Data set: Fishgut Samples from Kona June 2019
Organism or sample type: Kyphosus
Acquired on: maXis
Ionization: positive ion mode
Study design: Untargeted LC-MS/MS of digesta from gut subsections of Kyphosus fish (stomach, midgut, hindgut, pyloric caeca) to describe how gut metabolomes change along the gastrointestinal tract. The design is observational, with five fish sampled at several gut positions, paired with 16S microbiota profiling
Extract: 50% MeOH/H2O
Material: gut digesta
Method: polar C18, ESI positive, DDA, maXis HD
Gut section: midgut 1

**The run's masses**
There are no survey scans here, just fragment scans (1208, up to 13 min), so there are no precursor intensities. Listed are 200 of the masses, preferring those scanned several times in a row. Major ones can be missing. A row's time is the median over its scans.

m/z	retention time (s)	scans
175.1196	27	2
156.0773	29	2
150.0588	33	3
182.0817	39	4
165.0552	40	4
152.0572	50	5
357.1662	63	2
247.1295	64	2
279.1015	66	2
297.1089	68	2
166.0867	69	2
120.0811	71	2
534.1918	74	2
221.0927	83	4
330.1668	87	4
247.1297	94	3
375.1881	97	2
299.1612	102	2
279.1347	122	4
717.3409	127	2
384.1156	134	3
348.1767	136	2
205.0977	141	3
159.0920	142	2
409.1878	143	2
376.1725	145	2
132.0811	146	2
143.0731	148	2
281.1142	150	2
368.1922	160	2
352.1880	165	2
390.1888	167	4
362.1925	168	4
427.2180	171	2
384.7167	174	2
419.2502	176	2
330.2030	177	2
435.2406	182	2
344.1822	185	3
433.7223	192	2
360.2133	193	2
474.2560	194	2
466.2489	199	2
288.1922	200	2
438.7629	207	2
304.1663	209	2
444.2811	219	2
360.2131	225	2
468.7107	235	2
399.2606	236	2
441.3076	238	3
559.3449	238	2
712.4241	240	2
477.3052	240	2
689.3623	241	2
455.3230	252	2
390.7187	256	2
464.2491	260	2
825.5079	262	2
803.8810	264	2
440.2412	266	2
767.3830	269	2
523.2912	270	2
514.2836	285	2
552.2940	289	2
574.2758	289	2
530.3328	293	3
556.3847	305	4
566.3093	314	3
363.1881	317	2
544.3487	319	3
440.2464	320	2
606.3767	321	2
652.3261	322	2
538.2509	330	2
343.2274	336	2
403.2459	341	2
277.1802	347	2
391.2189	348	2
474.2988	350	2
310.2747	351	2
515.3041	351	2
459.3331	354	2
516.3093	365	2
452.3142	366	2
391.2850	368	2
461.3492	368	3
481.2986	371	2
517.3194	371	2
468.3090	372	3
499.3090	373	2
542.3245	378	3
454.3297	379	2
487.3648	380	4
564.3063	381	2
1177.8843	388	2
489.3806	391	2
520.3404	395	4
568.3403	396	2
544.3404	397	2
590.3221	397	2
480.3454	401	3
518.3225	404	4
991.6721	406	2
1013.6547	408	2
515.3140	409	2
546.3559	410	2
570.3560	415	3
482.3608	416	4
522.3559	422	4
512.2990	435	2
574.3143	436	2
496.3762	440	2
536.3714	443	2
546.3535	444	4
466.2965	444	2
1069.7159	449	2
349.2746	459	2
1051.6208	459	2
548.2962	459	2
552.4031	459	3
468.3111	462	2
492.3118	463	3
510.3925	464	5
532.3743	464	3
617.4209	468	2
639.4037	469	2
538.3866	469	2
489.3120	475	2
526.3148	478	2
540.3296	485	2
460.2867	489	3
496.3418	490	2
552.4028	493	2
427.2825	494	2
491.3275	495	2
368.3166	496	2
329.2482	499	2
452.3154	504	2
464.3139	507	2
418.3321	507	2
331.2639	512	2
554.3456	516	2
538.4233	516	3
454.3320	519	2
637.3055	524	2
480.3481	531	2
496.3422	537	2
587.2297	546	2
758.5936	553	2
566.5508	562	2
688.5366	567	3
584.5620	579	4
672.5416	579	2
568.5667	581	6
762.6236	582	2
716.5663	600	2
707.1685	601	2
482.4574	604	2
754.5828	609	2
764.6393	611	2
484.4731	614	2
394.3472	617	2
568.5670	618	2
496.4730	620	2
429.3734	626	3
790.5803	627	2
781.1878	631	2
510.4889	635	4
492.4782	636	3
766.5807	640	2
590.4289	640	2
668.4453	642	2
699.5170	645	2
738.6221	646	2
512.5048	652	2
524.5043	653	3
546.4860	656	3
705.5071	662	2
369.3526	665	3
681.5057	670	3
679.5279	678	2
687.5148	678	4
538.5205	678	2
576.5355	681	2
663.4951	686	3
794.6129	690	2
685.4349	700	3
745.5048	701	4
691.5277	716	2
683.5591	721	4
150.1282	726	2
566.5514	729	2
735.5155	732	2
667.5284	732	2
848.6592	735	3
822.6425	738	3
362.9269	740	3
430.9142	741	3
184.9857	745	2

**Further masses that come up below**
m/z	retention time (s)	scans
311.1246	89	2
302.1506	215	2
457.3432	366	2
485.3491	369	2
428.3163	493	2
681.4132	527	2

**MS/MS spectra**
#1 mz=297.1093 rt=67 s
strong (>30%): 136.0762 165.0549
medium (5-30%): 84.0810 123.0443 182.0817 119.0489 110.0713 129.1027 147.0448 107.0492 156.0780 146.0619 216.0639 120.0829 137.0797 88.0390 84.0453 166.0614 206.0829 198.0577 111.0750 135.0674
[M+H]+ of C13H16N2O6; a weak lead is Aspartyltyrosine, NC(CC(=O)O)C(=O)NC(Cc1ccc(O)cc1)C(=O)O or something close to it. Estimated probability 0.67. Likely class: Carboxylic acids and derivatives.
Peaks: 84.0453: C4H6NO+ | 84.0810: C5H10N+ | 88.0390: C3H6NO2+ | 107.0492: C7H7O+ | 119.0489: C8H7O+ | 123.0443: C7H7O2+ | 129.1027: C6H13N2O+ | 136.0762: C8H10NO+ | 147.0448: C9H7O2+ | 165.0549: C9H9O3+ | 182.0817: C9H12NO3+ | 216.0639: C9H12O6+•

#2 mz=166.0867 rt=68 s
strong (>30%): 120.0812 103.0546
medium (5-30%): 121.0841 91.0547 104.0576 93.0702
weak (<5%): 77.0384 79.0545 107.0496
Phenylalanine, C9H11NO2, [M+H]+, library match (level 2). SMILES NC(Cc1ccccc1)C(=O)O.
Peaks: 79.0545: C6H7+ loss of C3H5NO2 | 91.0547: C7H7+ benzyl/tropylium | 93.0702: C7H9+ loss of C2H3NO2 | 103.0546: C8H7+ loss of CH5NO2 | 107.0496: C7H7O+ loss of C2H5NO | 120.0812: C8H10N+ phenylalanine immonium

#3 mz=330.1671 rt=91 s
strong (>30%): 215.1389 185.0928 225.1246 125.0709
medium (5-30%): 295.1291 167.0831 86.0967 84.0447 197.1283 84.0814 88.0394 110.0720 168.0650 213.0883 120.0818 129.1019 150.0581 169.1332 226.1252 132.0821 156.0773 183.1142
Likely Asp-Pro-Val, CC(C)C(NC(=O)C1CCCN1C(=O)C(N)CC(=O)O)C(=O)O or a close isomer (C14H23N3O6, [M+H]+). Estimated probability 0.72.
Peaks: 84.0447: C4H6NO+ | 84.0814: C5H10N+ | 86.0967: C5H12N+ | 88.0394: C3H6NO2+ | 110.0720: C5H8N3+ | 120.0818: C8H10N+ | 125.0709: C6H9N2O+ | 129.1019: C6H13N2O+ | 156.0773: C6H10N3O2+ | 168.0650: C8H10NO3+ | 169.1332: C9H17N2O+ | 185.0928: C8H13N2O3+ | 197.1283: C10H17N2O2+ | 213.0883: C9H13N2O4+ | 215.1389: C10H19N2O3+ | 225.1246: C11H17N2O3+ | 295.1291: C14H19N2O5+ loss of H2O + NH3

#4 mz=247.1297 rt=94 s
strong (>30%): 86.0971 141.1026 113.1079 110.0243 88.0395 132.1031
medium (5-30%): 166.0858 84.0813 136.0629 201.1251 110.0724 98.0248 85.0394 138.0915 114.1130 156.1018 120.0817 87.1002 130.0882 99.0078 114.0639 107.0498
[M+H]+ of C10H18N2O5. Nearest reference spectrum aspartylleucine, CC(C)CC(NC(=O)C(N)CC(=O)O)C(=O)O; the fit is partial, so an isomer is as likely.
Peaks: 84.0813: C5H10N+ | 85.0394: C3H5N2O+ | 86.0971: C5H12N+ | 88.0395: C3H6NO2+ | 98.0248: C4H4NO2+ | 110.0243: C5H4NO2+ | 113.1079: C6H13N2+ | 120.0817: C8H10N+ | 132.1031: C6H14NO2+ | 141.1026: C7H13N2O+ | 156.1018: C8H14NO2+ loss of C2H5NO3 | 166.0858: C9H12NO2+

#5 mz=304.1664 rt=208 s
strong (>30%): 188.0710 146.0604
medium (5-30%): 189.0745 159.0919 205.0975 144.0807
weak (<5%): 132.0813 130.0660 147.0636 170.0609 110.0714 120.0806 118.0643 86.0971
[M+H]+ of C16H21N3O3; a weak lead is Val-trp, CC(C)C(N)C(=O)NC(Cc1c[nH]c2ccccc12)C(=O)O or something close to it. Estimated probability 0.63. Likely class: Carboxylic acids and derivatives.
Peaks: 110.0714: C5H8N3+ | 130.0660: C9H8N+ | 132.0813: C9H10N+ | 144.0807: C10H10N+ | 146.0604: C9H8NO+ | 159.0919: C10H11N2+ | 170.0609: C11H8NO+ | 188.0710: C11H10NO2+ | 205.0975: C11H13N2O2+ loss of C5H9NO

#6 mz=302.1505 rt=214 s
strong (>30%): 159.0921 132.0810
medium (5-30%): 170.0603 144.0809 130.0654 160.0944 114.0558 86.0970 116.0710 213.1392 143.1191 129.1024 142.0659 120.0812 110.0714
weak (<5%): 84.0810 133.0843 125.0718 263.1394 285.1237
Likely trp-pro, NC(Cc1c[nH]c2ccccc12)C(=O)N1CCCC1C(=O)O or a close isomer (C16H19N3O3, [M+H]+). Estimated probability 0.82. Likely class: Carboxylic acids and derivatives.
Peaks: 84.0810: C5H10N+ | 86.0970: C5H12N+ | 110.0714: C5H8N3+ | 114.0558: C5H8NO2+ | 116.0710: C5H10NO2+ | 120.0812: C8H10N+ | 125.0718: C6H9N2O+ | 129.1024: C6H13N2O+ | 130.0654: C9H8N+ | 132.0810: C9H10N+ | 142.0659: C10H8N+ | 143.1191: C7H15N2O+ | 144.0809: C10H10N+ | 159.0921: C10H11N2+ | 170.0603: C11H8NO+ | 213.1392: C14H17N2+ loss of C2H3NO3 | 263.1394: C14H19N2O3+ loss of C2HN

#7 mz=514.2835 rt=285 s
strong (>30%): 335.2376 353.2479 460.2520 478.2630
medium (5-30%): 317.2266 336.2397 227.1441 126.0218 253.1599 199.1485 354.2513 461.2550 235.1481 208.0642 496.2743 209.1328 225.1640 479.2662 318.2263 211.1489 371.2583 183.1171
Likely 7-oxo-taurodeoxycholate, CC(CCC(=O)NCCS(=O)(=O)O)C1CCC2C3C(=O)CC4CC(O)CCC4(C)C3CC(O)C12C (C26H43NO7S, [M+H]+). Estimated probability 0.70. Likely class: Steroids and steroid derivatives.
Peaks: 126.0218: C2H8NO3S+ | 183.1171: C14H15+ | 199.1485: C15H19+ | 208.0642: C7H14NO4S+ | 209.1328: C16H17+ | 211.1489: C16H19+ | 225.1640: C17H21+ | 227.1441: C16H19O+ | 235.1481: C18H19+ | 253.1599: C18H21O+ | 317.2266: C24H29+ | 318.2263: C20H32NS+ | 335.2376: C24H31O+ | 353.2479: C24H33O2+ | 371.2583: C24H35O3+ | 460.2520: C26H38NO4S+ loss of 3 H2O | 478.2630: C26H40NO5S+ loss of 2 H2O | 496.2743: C26H42NO6S+ loss of H2O
Chance of each structure for C26H43NO7S [M+H]+: 7-oxo-taurodeoxycholate, CC(CCC(=O)NCCS(=O)(=O)O)C1CCC2C3C(=O)CC4CC(O)CCC4(C)C3CC(O)C12C 70% | none of these 30%

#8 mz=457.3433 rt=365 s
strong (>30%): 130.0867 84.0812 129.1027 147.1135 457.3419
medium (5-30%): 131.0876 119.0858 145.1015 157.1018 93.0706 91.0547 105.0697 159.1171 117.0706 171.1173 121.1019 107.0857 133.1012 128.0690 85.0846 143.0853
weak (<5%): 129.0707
[M+H]+ of FA 22:6 amide of lysine, C28H44N2O3; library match, given at the level the spectrum supports. Double-bond position and branching are not determined.
Peaks: 84.0812: C5H10N+ | 91.0547: C7H7+ | 93.0706: C7H9+ | 105.0697: C8H9+ | 107.0857: C8H11+ | 117.0706: C9H9+ | 119.0858: C9H11+ | 121.1019: C9H13+ | 129.0707: C10H9+ | 129.1027: C6H13N2O+ | 130.0867: C6H12NO2+ | 133.1012: C10H13+ | 143.0853: C11H11+ | 145.1015: C11H13+ | 147.1135: C6H15N2O2+ | 157.1018: C12H13+ | 159.1171: C12H15+ | 171.1173: C13H15+ | 457.3419: C28H45N2O3+ precursor

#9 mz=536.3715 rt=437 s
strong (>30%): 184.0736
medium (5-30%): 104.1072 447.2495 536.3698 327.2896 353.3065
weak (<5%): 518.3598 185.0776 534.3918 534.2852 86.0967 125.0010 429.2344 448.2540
Level 3: LPC 19:1 | C27H54NO7P | [M+H]+. Double-bond position and branching are not determined.
Peaks: 104.1072: C5H14NO+ | 184.0736: C5H15NO4P+ | 327.2896: C20H39O3+ | 353.3065: C22H41O3+ | 518.3598: C27H53NO6P+ loss of H2O | 536.3698: C27H55NO7P+ precursor

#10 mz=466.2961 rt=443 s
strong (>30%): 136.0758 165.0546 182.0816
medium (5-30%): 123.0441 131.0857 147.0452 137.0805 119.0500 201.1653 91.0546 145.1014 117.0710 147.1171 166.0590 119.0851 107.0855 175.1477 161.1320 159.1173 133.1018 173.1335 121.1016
[M+H]+ of FA 20:5 amide of tyrosine, C29H39NO4; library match, given at the level the spectrum supports.
Peaks: 91.0546: C7H7+ | 107.0855: C8H11+ | 117.0710: C9H9+ | 119.0500: C8H7O+ | 119.0851: C9H11+ | 121.1016: C9H13+ | 123.0441: C7H7O2+ | 131.0857: C10H11+ | 133.1018: C10H13+ | 136.0758: C8H10NO+ | 145.1014: C11H13+ | 147.0452: C9H7O2+ | 147.1171: C11H15+ | 159.1173: C12H15+ | 161.1320: C12H17+ | 165.0546: C9H9O3+ | 173.1335: C13H17+ | 175.1477: C13H19+ | 182.0816: C9H12NO3+

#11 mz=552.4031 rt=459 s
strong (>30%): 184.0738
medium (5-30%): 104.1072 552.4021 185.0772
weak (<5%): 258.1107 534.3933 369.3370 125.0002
Fragments are those of a lysophosphatidylcholine. Mass fits LPC 20:0, C28H58NO7P, as [M+H]+.
Peaks: 104.1072: C5H14NO+ | 184.0738: C5H15NO4P+ | 258.1107: C8H21NO6P+ | 534.3933: C28H57NO6P+ loss of H2O | 552.4021: C28H59NO7P+ precursor

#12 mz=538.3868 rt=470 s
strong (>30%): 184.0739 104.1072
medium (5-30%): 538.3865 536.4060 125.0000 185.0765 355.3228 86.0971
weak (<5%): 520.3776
Lipid: LPC 19:0 (C27H56NO7P, [M+H]+).
Peaks: 86.0971: C5H12N+ | 104.1072: C5H14NO+ | 125.0000: C2H6O4P+ | 184.0739: C5H15NO4P+ | 355.3228: C22H43O3+ | 520.3776: C27H55NO6P+ loss of H2O | 538.3865: C27H57NO7P+ precursor

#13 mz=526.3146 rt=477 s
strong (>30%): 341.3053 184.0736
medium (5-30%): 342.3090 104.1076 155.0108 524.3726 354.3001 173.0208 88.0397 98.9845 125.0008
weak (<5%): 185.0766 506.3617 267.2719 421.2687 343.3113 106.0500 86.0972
A weak lead: LPS 18:0, C24H48NO9P, [M+H]+. Estimated probability 0.58.
Peaks: 88.0397: C3H6NO2+ | 98.9845: H4O4P+ | 104.1076: C5H14NO+ | 125.0008: C2H6O4P+ | 155.0108: C3H8O5P+ | 173.0208: C3H10O6P+ | 184.0736: C5H15NO4P+ | 341.3053: C21H41O3+ | 354.3001: C21H40NO3+

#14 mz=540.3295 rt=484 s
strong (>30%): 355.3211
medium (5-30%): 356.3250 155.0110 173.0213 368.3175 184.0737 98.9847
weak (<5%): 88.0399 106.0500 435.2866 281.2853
Probably LPS 19:0, C25H50NO9P, as [M+H]+. Estimated probability 0.90.
Peaks: 88.0399: C3H6NO2+ | 98.9847: H4O4P+ | 106.0500: C3H8NO3+ | 155.0110: C3H8O5P+ | 173.0213: C3H10O6P+ | 184.0737: C5H15NO4P+ | 355.3211: C22H43O3+ | 368.3175: C22H42NO3+

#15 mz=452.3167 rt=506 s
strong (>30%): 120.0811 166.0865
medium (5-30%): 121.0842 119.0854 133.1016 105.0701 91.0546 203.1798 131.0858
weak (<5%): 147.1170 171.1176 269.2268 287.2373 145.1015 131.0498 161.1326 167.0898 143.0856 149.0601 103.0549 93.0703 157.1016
FA 20:4 amide of phenylalanine, C29H41NO3, [M+H]+ (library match).
Peaks: 91.0546: C7H7+ | 93.0703: C7H9+ | 103.0549: C8H7+ | 105.0701: C8H9+ | 119.0854: C9H11+ | 120.0811: C8H10N+ | 131.0498: C9H7O+ | 131.0858: C10H11+ | 133.1016: C10H13+ | 143.0856: C11H11+ | 145.1015: C11H13+ | 147.1170: C11H15+ | 149.0601: C9H9O2+ | 157.1016: C12H13+ | 161.1326: C12H17+ | 166.0865: C9H12NO2+ | 171.1176: C13H15+ | 203.1798: C15H23+ | 269.2268: C20H29+ | 287.2373: C20H31O+

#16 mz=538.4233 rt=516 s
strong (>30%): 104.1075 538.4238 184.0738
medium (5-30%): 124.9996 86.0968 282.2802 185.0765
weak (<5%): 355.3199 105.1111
A weak lead: LPC O-20:0, C28H60NO6P, [M+H]+. Estimated probability 0.68.
Peaks: 86.0968: C5H12N+ | 104.1075: C5H14NO+ | 124.9996: C2H6O4P+ | 184.0738: C5H15NO4P+ | 282.2802: C18H36NO+ | 538.4238: C28H61NO6P+ precursor

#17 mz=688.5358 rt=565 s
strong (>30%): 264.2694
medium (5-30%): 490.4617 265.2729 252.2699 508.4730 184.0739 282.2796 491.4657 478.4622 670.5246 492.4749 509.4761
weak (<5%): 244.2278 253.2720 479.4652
A weak lead: HexCer 32:1;O3, C38H73NO9, [M+H]+. Estimated probability 0.68.
Peaks: 244.2278: C14H30NO2+ | 252.2699: C17H34N+ | 264.2694: C18H34N+ | 282.2796: C18H36NO+ | 478.4622: C31H60NO2+ | 490.4617: C32H60NO2+ | 508.4730: C32H62NO3+ | 670.5246: C38H72NO8+ loss of H2O

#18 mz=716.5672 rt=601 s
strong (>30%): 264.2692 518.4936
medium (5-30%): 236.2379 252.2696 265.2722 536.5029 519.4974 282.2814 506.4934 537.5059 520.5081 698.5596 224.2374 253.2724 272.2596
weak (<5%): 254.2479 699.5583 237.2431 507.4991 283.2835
C40H77NO9, [M+H]+: HexCer 34:1;O3 or an isomer (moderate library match). Sum composition; the individual chains are not resolved.
Peaks: 252.2696: C17H34N+ | 264.2692: C18H34N+ | 272.2596: C16H34NO2+ | 506.4934: C33H64NO2+ | 520.5081: C34H66NO2+ | 536.5029: C34H66NO3+ | 698.5596: C40H76NO8+ loss of H2O

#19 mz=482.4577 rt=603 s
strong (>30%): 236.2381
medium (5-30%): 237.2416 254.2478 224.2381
Probably Cer 30:1;O2, C30H59NO3, as [M+H]+. Estimated probability 0.76.
Peaks: 224.2381: C15H30N+ | 236.2381: C16H30N+ | 254.2478: C16H32NO+

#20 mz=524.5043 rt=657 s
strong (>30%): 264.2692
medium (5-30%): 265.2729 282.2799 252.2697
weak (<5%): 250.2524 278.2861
[M+H]+ of Cer 18:1;O2/15:0, C33H65NO3 (rule-based lipid annotation).
Peaks: 252.2697: C17H34N+ | 264.2692: C18H34N+ | 282.2799: C18H36NO+

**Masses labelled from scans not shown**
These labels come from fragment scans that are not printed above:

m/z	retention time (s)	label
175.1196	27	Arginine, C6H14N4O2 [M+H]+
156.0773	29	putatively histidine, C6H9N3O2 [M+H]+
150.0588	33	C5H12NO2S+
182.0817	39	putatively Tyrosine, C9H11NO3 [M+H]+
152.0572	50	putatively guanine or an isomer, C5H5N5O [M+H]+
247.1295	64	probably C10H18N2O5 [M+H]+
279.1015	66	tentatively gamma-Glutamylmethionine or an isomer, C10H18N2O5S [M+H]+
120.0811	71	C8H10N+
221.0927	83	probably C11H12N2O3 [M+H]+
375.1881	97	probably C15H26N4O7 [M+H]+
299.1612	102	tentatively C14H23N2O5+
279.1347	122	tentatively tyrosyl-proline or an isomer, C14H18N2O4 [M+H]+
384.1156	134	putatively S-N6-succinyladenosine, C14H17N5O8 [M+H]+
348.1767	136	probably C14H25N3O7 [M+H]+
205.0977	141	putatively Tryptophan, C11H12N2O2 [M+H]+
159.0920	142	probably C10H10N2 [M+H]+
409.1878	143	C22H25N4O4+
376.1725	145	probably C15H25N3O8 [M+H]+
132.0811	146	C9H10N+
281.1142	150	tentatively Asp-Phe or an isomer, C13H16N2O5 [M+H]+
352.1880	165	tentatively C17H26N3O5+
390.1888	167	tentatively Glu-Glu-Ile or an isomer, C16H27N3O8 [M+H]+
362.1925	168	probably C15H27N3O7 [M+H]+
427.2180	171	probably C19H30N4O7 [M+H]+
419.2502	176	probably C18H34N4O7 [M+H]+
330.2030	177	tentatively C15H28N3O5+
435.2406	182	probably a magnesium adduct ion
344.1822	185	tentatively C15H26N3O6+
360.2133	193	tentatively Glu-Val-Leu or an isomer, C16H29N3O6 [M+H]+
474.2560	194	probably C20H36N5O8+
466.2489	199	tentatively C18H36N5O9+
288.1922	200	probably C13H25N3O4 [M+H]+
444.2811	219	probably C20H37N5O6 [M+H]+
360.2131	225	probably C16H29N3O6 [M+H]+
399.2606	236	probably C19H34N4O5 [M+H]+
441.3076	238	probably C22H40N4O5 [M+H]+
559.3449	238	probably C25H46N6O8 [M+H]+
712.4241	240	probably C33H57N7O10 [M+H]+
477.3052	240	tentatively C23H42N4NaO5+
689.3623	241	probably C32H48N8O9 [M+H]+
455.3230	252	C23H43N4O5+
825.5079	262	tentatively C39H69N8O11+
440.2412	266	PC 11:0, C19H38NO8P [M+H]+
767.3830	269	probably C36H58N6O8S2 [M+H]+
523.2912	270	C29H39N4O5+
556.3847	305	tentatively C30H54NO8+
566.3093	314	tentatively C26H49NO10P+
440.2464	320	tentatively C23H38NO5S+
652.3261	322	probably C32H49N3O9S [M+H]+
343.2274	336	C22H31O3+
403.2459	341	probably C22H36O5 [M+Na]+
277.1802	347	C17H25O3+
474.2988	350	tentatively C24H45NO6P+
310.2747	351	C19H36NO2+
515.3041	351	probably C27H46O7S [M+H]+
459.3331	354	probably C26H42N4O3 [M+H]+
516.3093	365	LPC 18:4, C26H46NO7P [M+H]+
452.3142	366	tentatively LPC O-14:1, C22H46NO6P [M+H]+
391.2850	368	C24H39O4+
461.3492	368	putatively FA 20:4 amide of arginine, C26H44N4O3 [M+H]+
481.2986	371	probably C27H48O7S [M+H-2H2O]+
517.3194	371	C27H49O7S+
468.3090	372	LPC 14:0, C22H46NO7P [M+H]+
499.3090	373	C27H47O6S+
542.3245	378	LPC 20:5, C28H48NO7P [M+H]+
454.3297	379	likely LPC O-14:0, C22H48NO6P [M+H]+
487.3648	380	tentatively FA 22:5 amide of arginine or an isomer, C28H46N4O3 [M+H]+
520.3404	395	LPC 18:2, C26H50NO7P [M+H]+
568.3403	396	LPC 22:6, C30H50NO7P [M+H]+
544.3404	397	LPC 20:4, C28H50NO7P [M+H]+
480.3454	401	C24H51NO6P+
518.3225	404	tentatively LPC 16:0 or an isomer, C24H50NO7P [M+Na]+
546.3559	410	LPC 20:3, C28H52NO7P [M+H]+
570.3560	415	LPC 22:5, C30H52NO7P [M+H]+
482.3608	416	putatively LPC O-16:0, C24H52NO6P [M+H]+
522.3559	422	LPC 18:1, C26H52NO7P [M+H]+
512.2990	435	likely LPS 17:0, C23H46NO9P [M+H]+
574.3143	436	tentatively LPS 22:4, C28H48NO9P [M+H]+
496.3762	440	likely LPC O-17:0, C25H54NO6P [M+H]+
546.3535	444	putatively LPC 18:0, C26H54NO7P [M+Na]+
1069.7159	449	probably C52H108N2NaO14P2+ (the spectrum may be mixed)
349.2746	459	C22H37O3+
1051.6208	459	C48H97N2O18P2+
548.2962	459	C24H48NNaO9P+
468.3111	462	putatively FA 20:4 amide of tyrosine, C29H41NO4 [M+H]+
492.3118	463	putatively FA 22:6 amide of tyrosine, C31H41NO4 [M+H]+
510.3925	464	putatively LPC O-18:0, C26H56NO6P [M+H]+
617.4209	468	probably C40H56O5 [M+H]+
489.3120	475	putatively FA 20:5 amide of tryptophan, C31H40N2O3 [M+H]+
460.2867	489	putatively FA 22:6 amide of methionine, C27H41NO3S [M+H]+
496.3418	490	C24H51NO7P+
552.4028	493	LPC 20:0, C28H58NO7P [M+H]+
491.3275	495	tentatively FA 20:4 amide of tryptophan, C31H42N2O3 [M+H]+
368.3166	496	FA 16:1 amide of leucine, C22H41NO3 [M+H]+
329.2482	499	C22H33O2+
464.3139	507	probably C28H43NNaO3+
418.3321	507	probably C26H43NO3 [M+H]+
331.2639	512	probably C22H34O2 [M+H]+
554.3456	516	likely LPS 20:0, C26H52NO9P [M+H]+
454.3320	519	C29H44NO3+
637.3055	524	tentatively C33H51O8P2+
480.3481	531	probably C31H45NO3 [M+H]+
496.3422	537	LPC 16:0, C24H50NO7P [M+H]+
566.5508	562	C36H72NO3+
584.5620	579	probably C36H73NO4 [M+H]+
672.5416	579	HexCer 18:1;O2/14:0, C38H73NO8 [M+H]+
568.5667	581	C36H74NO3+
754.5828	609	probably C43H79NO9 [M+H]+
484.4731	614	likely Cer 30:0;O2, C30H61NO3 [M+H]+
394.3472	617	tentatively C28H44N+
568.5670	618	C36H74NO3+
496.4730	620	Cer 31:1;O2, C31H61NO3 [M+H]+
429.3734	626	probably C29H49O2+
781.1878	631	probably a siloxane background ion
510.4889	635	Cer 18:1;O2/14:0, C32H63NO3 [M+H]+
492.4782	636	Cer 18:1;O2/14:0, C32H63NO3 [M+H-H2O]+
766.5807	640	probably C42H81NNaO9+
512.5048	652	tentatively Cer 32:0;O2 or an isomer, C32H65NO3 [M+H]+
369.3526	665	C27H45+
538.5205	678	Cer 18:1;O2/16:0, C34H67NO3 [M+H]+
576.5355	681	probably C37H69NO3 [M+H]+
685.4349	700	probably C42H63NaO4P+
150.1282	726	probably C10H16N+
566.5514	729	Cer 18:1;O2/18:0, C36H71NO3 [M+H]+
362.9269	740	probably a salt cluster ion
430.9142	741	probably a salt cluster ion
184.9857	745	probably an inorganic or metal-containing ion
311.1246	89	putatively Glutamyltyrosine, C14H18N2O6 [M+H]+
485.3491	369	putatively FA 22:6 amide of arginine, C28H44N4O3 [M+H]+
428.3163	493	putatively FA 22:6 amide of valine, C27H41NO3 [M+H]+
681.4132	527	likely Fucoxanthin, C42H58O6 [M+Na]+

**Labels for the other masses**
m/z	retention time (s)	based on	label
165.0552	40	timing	probably [M+H-NH3]+ of the molecule that gives 182.0817 (putatively Tyrosine)
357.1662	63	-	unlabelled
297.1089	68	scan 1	tentatively Aspartyltyrosine or an isomer, C13H16N2O6 [M+H]+
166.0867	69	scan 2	putatively Phenylalanine, C9H11NO2 [M+H]+
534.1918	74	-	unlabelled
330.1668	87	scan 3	likely Asp-Pro-Val or an isomer, C14H23N3O6 [M+H]+
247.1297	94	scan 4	tentatively aspartylleucine or an isomer, C10H18N2O5 [M+H]+
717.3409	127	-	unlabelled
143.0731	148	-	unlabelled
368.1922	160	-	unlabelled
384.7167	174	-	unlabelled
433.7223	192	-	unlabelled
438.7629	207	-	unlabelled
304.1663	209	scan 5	tentatively Val-trp or an isomer, C16H21N3O3 [M+H]+
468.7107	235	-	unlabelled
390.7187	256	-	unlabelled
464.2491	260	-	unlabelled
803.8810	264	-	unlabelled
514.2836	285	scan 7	likely 7-oxo-taurodeoxycholate, C26H43NO7S [M+H]+
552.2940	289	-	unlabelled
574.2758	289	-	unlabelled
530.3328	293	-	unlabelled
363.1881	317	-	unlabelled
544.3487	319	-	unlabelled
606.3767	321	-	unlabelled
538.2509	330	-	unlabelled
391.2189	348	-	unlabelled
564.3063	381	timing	probably [M+Na]+ of the molecule that gives 542.3245 (LPC 20:5)
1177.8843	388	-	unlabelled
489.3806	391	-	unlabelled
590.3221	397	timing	probably [M+Na]+ of the molecule that gives 568.3403 (LPC 22:6)
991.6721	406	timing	probably [2M+H]+ of the molecule that gives 518.3225 (tentatively LPC 16:0 or an isomer)
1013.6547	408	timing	probably [2M+Na]+ of the molecule that gives 518.3225 (tentatively LPC 16:0 or an isomer)
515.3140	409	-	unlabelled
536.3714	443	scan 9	LPC 19:1, C27H54NO7P [M+H]+
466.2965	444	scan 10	putatively FA 20:5 amide of tyrosine, C29H39NO4 [M+H]+
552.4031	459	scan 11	LPC 20:0, C28H58NO7P [M+H]+
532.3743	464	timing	probably [M+Na]+ of the molecule that gives 510.3925 (putatively LPC O-18:0)
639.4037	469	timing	probably [M+Na]+ of the molecule that gives 617.4209 (C40H56O5)
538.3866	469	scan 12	LPC 19:0, C27H56NO7P [M+H]+
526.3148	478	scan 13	tentatively LPS 18:0, C24H48NO9P [M+H]+
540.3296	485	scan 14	likely LPS 19:0, C25H50NO9P [M+H]+
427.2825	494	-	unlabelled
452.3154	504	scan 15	putatively FA 20:4 amide of phenylalanine, C29H41NO3 [M+H]+
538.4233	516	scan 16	tentatively LPC O-20:0, C28H60NO6P [M+H]+
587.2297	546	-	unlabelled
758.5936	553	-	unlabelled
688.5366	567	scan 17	tentatively HexCer 32:1;O3, C38H73NO9 [M+H]+
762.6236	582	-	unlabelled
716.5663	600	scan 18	tentatively HexCer 34:1;O3 or an isomer, C40H77NO9 [M+H]+
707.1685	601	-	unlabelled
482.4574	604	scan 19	likely Cer 30:1;O2, C30H59NO3 [M+H]+
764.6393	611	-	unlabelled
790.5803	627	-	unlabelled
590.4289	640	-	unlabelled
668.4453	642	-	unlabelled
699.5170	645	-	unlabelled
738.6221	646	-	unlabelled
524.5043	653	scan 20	Cer 18:1;O2/15:0, C33H65NO3 [M+H]+
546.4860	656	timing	probably [M+Na]+ of the molecule that gives 524.5043 (Cer 18:1;O2/15:0)
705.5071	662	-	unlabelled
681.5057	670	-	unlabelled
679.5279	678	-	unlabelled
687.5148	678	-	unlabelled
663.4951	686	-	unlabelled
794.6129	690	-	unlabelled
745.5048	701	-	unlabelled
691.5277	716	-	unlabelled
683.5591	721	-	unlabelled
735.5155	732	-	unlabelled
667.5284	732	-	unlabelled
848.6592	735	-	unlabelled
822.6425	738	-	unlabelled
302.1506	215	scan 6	likely trp-pro or an isomer, C16H19N3O3 [M+H]+
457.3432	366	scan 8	putatively FA 22:6 amide of lysine, C28H44N2O3 [M+H]+

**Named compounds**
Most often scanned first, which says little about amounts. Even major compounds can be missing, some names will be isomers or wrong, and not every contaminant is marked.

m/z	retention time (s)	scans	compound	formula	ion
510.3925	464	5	putatively LPC O-18:0	C26H56NO6P	[M+H]+
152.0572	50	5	putatively guanine or an isomer	C5H5N5O	[M+H]+
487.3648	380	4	tentatively FA 22:5 amide of arginine or an isomer	C28H46N4O3	[M+H]+
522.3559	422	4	LPC 18:1	C26H52NO7P	[M+H]+
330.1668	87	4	likely Asp-Pro-Val or an isomer	C14H23N3O6	[M+H]+
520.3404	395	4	LPC 18:2	C26H50NO7P	[M+H]+
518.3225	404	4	tentatively LPC 16:0 or an isomer	C24H50NO7P	[M+Na]+
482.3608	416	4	putatively LPC O-16:0	C24H52NO6P	[M+H]+
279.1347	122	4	tentatively tyrosyl-proline or an isomer	C14H18N2O4	[M+H]+
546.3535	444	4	putatively LPC 18:0	C26H54NO7P	[M+Na]+
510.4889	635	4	Cer 18:1;O2/14:0	C32H63NO3	[M+H]+
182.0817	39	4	putatively Tyrosine	C9H11NO3	[M+H]+
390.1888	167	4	tentatively Glu-Glu-Ile or an isomer	C16H27N3O8	[M+H]+
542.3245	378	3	LPC 20:5	C28H48NO7P	[M+H]+
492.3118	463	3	putatively FA 22:6 amide of tyrosine	C31H41NO4	[M+H]+
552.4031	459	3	LPC 20:0	C28H58NO7P	[M+H]+
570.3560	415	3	LPC 22:5	C30H52NO7P	[M+H]+
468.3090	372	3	LPC 14:0	C22H46NO7P	[M+H]+
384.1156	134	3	putatively S-N6-succinyladenosine	C14H17N5O8	[M+H]+
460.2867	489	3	putatively FA 22:6 amide of methionine	C27H41NO3S	[M+H]+
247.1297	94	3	tentatively aspartylleucine or an isomer	C10H18N2O5	[M+H]+
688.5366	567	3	tentatively HexCer 32:1;O3	C38H73NO9	[M+H]+
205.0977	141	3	putatively Tryptophan	C11H12N2O2	[M+H]+
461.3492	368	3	putatively FA 20:4 amide of arginine	C26H44N4O3	[M+H]+
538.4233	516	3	tentatively LPC O-20:0	C28H60NO6P	[M+H]+
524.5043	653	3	Cer 18:1;O2/15:0	C33H65NO3	[M+H]+
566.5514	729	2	Cer 18:1;O2/18:0	C36H71NO3	[M+H]+
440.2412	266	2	PC 11:0	C19H38NO8P	[M+H]+
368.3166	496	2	FA 16:1 amide of leucine	C22H41NO3	[M+H]+
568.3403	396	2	LPC 22:6	C30H50NO7P	[M+H]+
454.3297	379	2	likely LPC O-14:0	C22H48NO6P	[M+H]+
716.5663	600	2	tentatively HexCer 34:1;O3 or an isomer	C40H77NO9	[M+H]+
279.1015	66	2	tentatively gamma-Glutamylmethionine or an isomer	C10H18N2O5S	[M+H]+
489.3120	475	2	putatively FA 20:5 amide of tryptophan	C31H40N2O3	[M+H]+
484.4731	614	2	likely Cer 30:0;O2	C30H61NO3	[M+H]+
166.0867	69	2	putatively Phenylalanine	C9H11NO2	[M+H]+
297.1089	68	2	tentatively Aspartyltyrosine or an isomer	C13H16N2O6	[M+H]+
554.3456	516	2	likely LPS 20:0	C26H52NO9P	[M+H]+
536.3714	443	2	LPC 19:1	C27H54NO7P	[M+H]+
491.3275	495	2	tentatively FA 20:4 amide of tryptophan	C31H42N2O3	[M+H]+
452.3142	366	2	tentatively LPC O-14:1	C22H46NO6P	[M+H]+
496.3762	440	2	likely LPC O-17:0	C25H54NO6P	[M+H]+
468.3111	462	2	putatively FA 20:4 amide of tyrosine	C29H41NO4	[M+H]+
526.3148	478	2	tentatively LPS 18:0	C24H48NO9P	[M+H]+
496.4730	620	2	Cer 31:1;O2	C31H61NO3	[M+H]+
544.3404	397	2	LPC 20:4	C28H50NO7P	[M+H]+
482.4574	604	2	likely Cer 30:1;O2	C30H59NO3	[M+H]+
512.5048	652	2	tentatively Cer 32:0;O2 or an isomer	C32H65NO3	[M+H]+
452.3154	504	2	putatively FA 20:4 amide of phenylalanine	C29H41NO3	[M+H]+
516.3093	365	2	LPC 18:4	C26H46NO7P	[M+H]+
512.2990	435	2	likely LPS 17:0	C23H46NO9P	[M+H]+
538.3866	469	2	LPC 19:0	C27H56NO7P	[M+H]+
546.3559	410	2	LPC 20:3	C28H52NO7P	[M+H]+
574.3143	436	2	tentatively LPS 22:4	C28H48NO9P	[M+H]+
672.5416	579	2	HexCer 18:1;O2/14:0	C38H73NO8	[M+H]+
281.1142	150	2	tentatively Asp-Phe or an isomer	C13H16N2O5	[M+H]+
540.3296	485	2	likely LPS 19:0	C25H50NO9P	[M+H]+
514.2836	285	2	likely 7-oxo-taurodeoxycholate	C26H43NO7S	[M+H]+
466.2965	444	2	putatively FA 20:5 amide of tyrosine	C29H39NO4	[M+H]+
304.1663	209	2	tentatively Val-trp or an isomer	C16H21N3O3	[M+H]+
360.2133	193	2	tentatively Glu-Val-Leu or an isomer	C16H29N3O6	[M+H]+
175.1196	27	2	Arginine	C6H14N4O2	[M+H]+
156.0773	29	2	putatively histidine	C6H9N3O2	[M+H]+
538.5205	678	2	Cer 18:1;O2/16:0	C34H67NO3	[M+H]+
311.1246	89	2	putatively Glutamyltyrosine	C14H18N2O6	[M+H]+
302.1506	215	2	likely trp-pro or an isomer	C16H19N3O3	[M+H]+
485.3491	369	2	putatively FA 22:6 amide of arginine	C28H44N4O3	[M+H]+
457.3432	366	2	putatively FA 22:6 amide of lysine	C28H44N2O3	[M+H]+
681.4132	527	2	likely Fucoxanthin	C42H58O6	[M+Na]+
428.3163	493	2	putatively FA 22:6 amide of valine	C27H41NO3	[M+H]+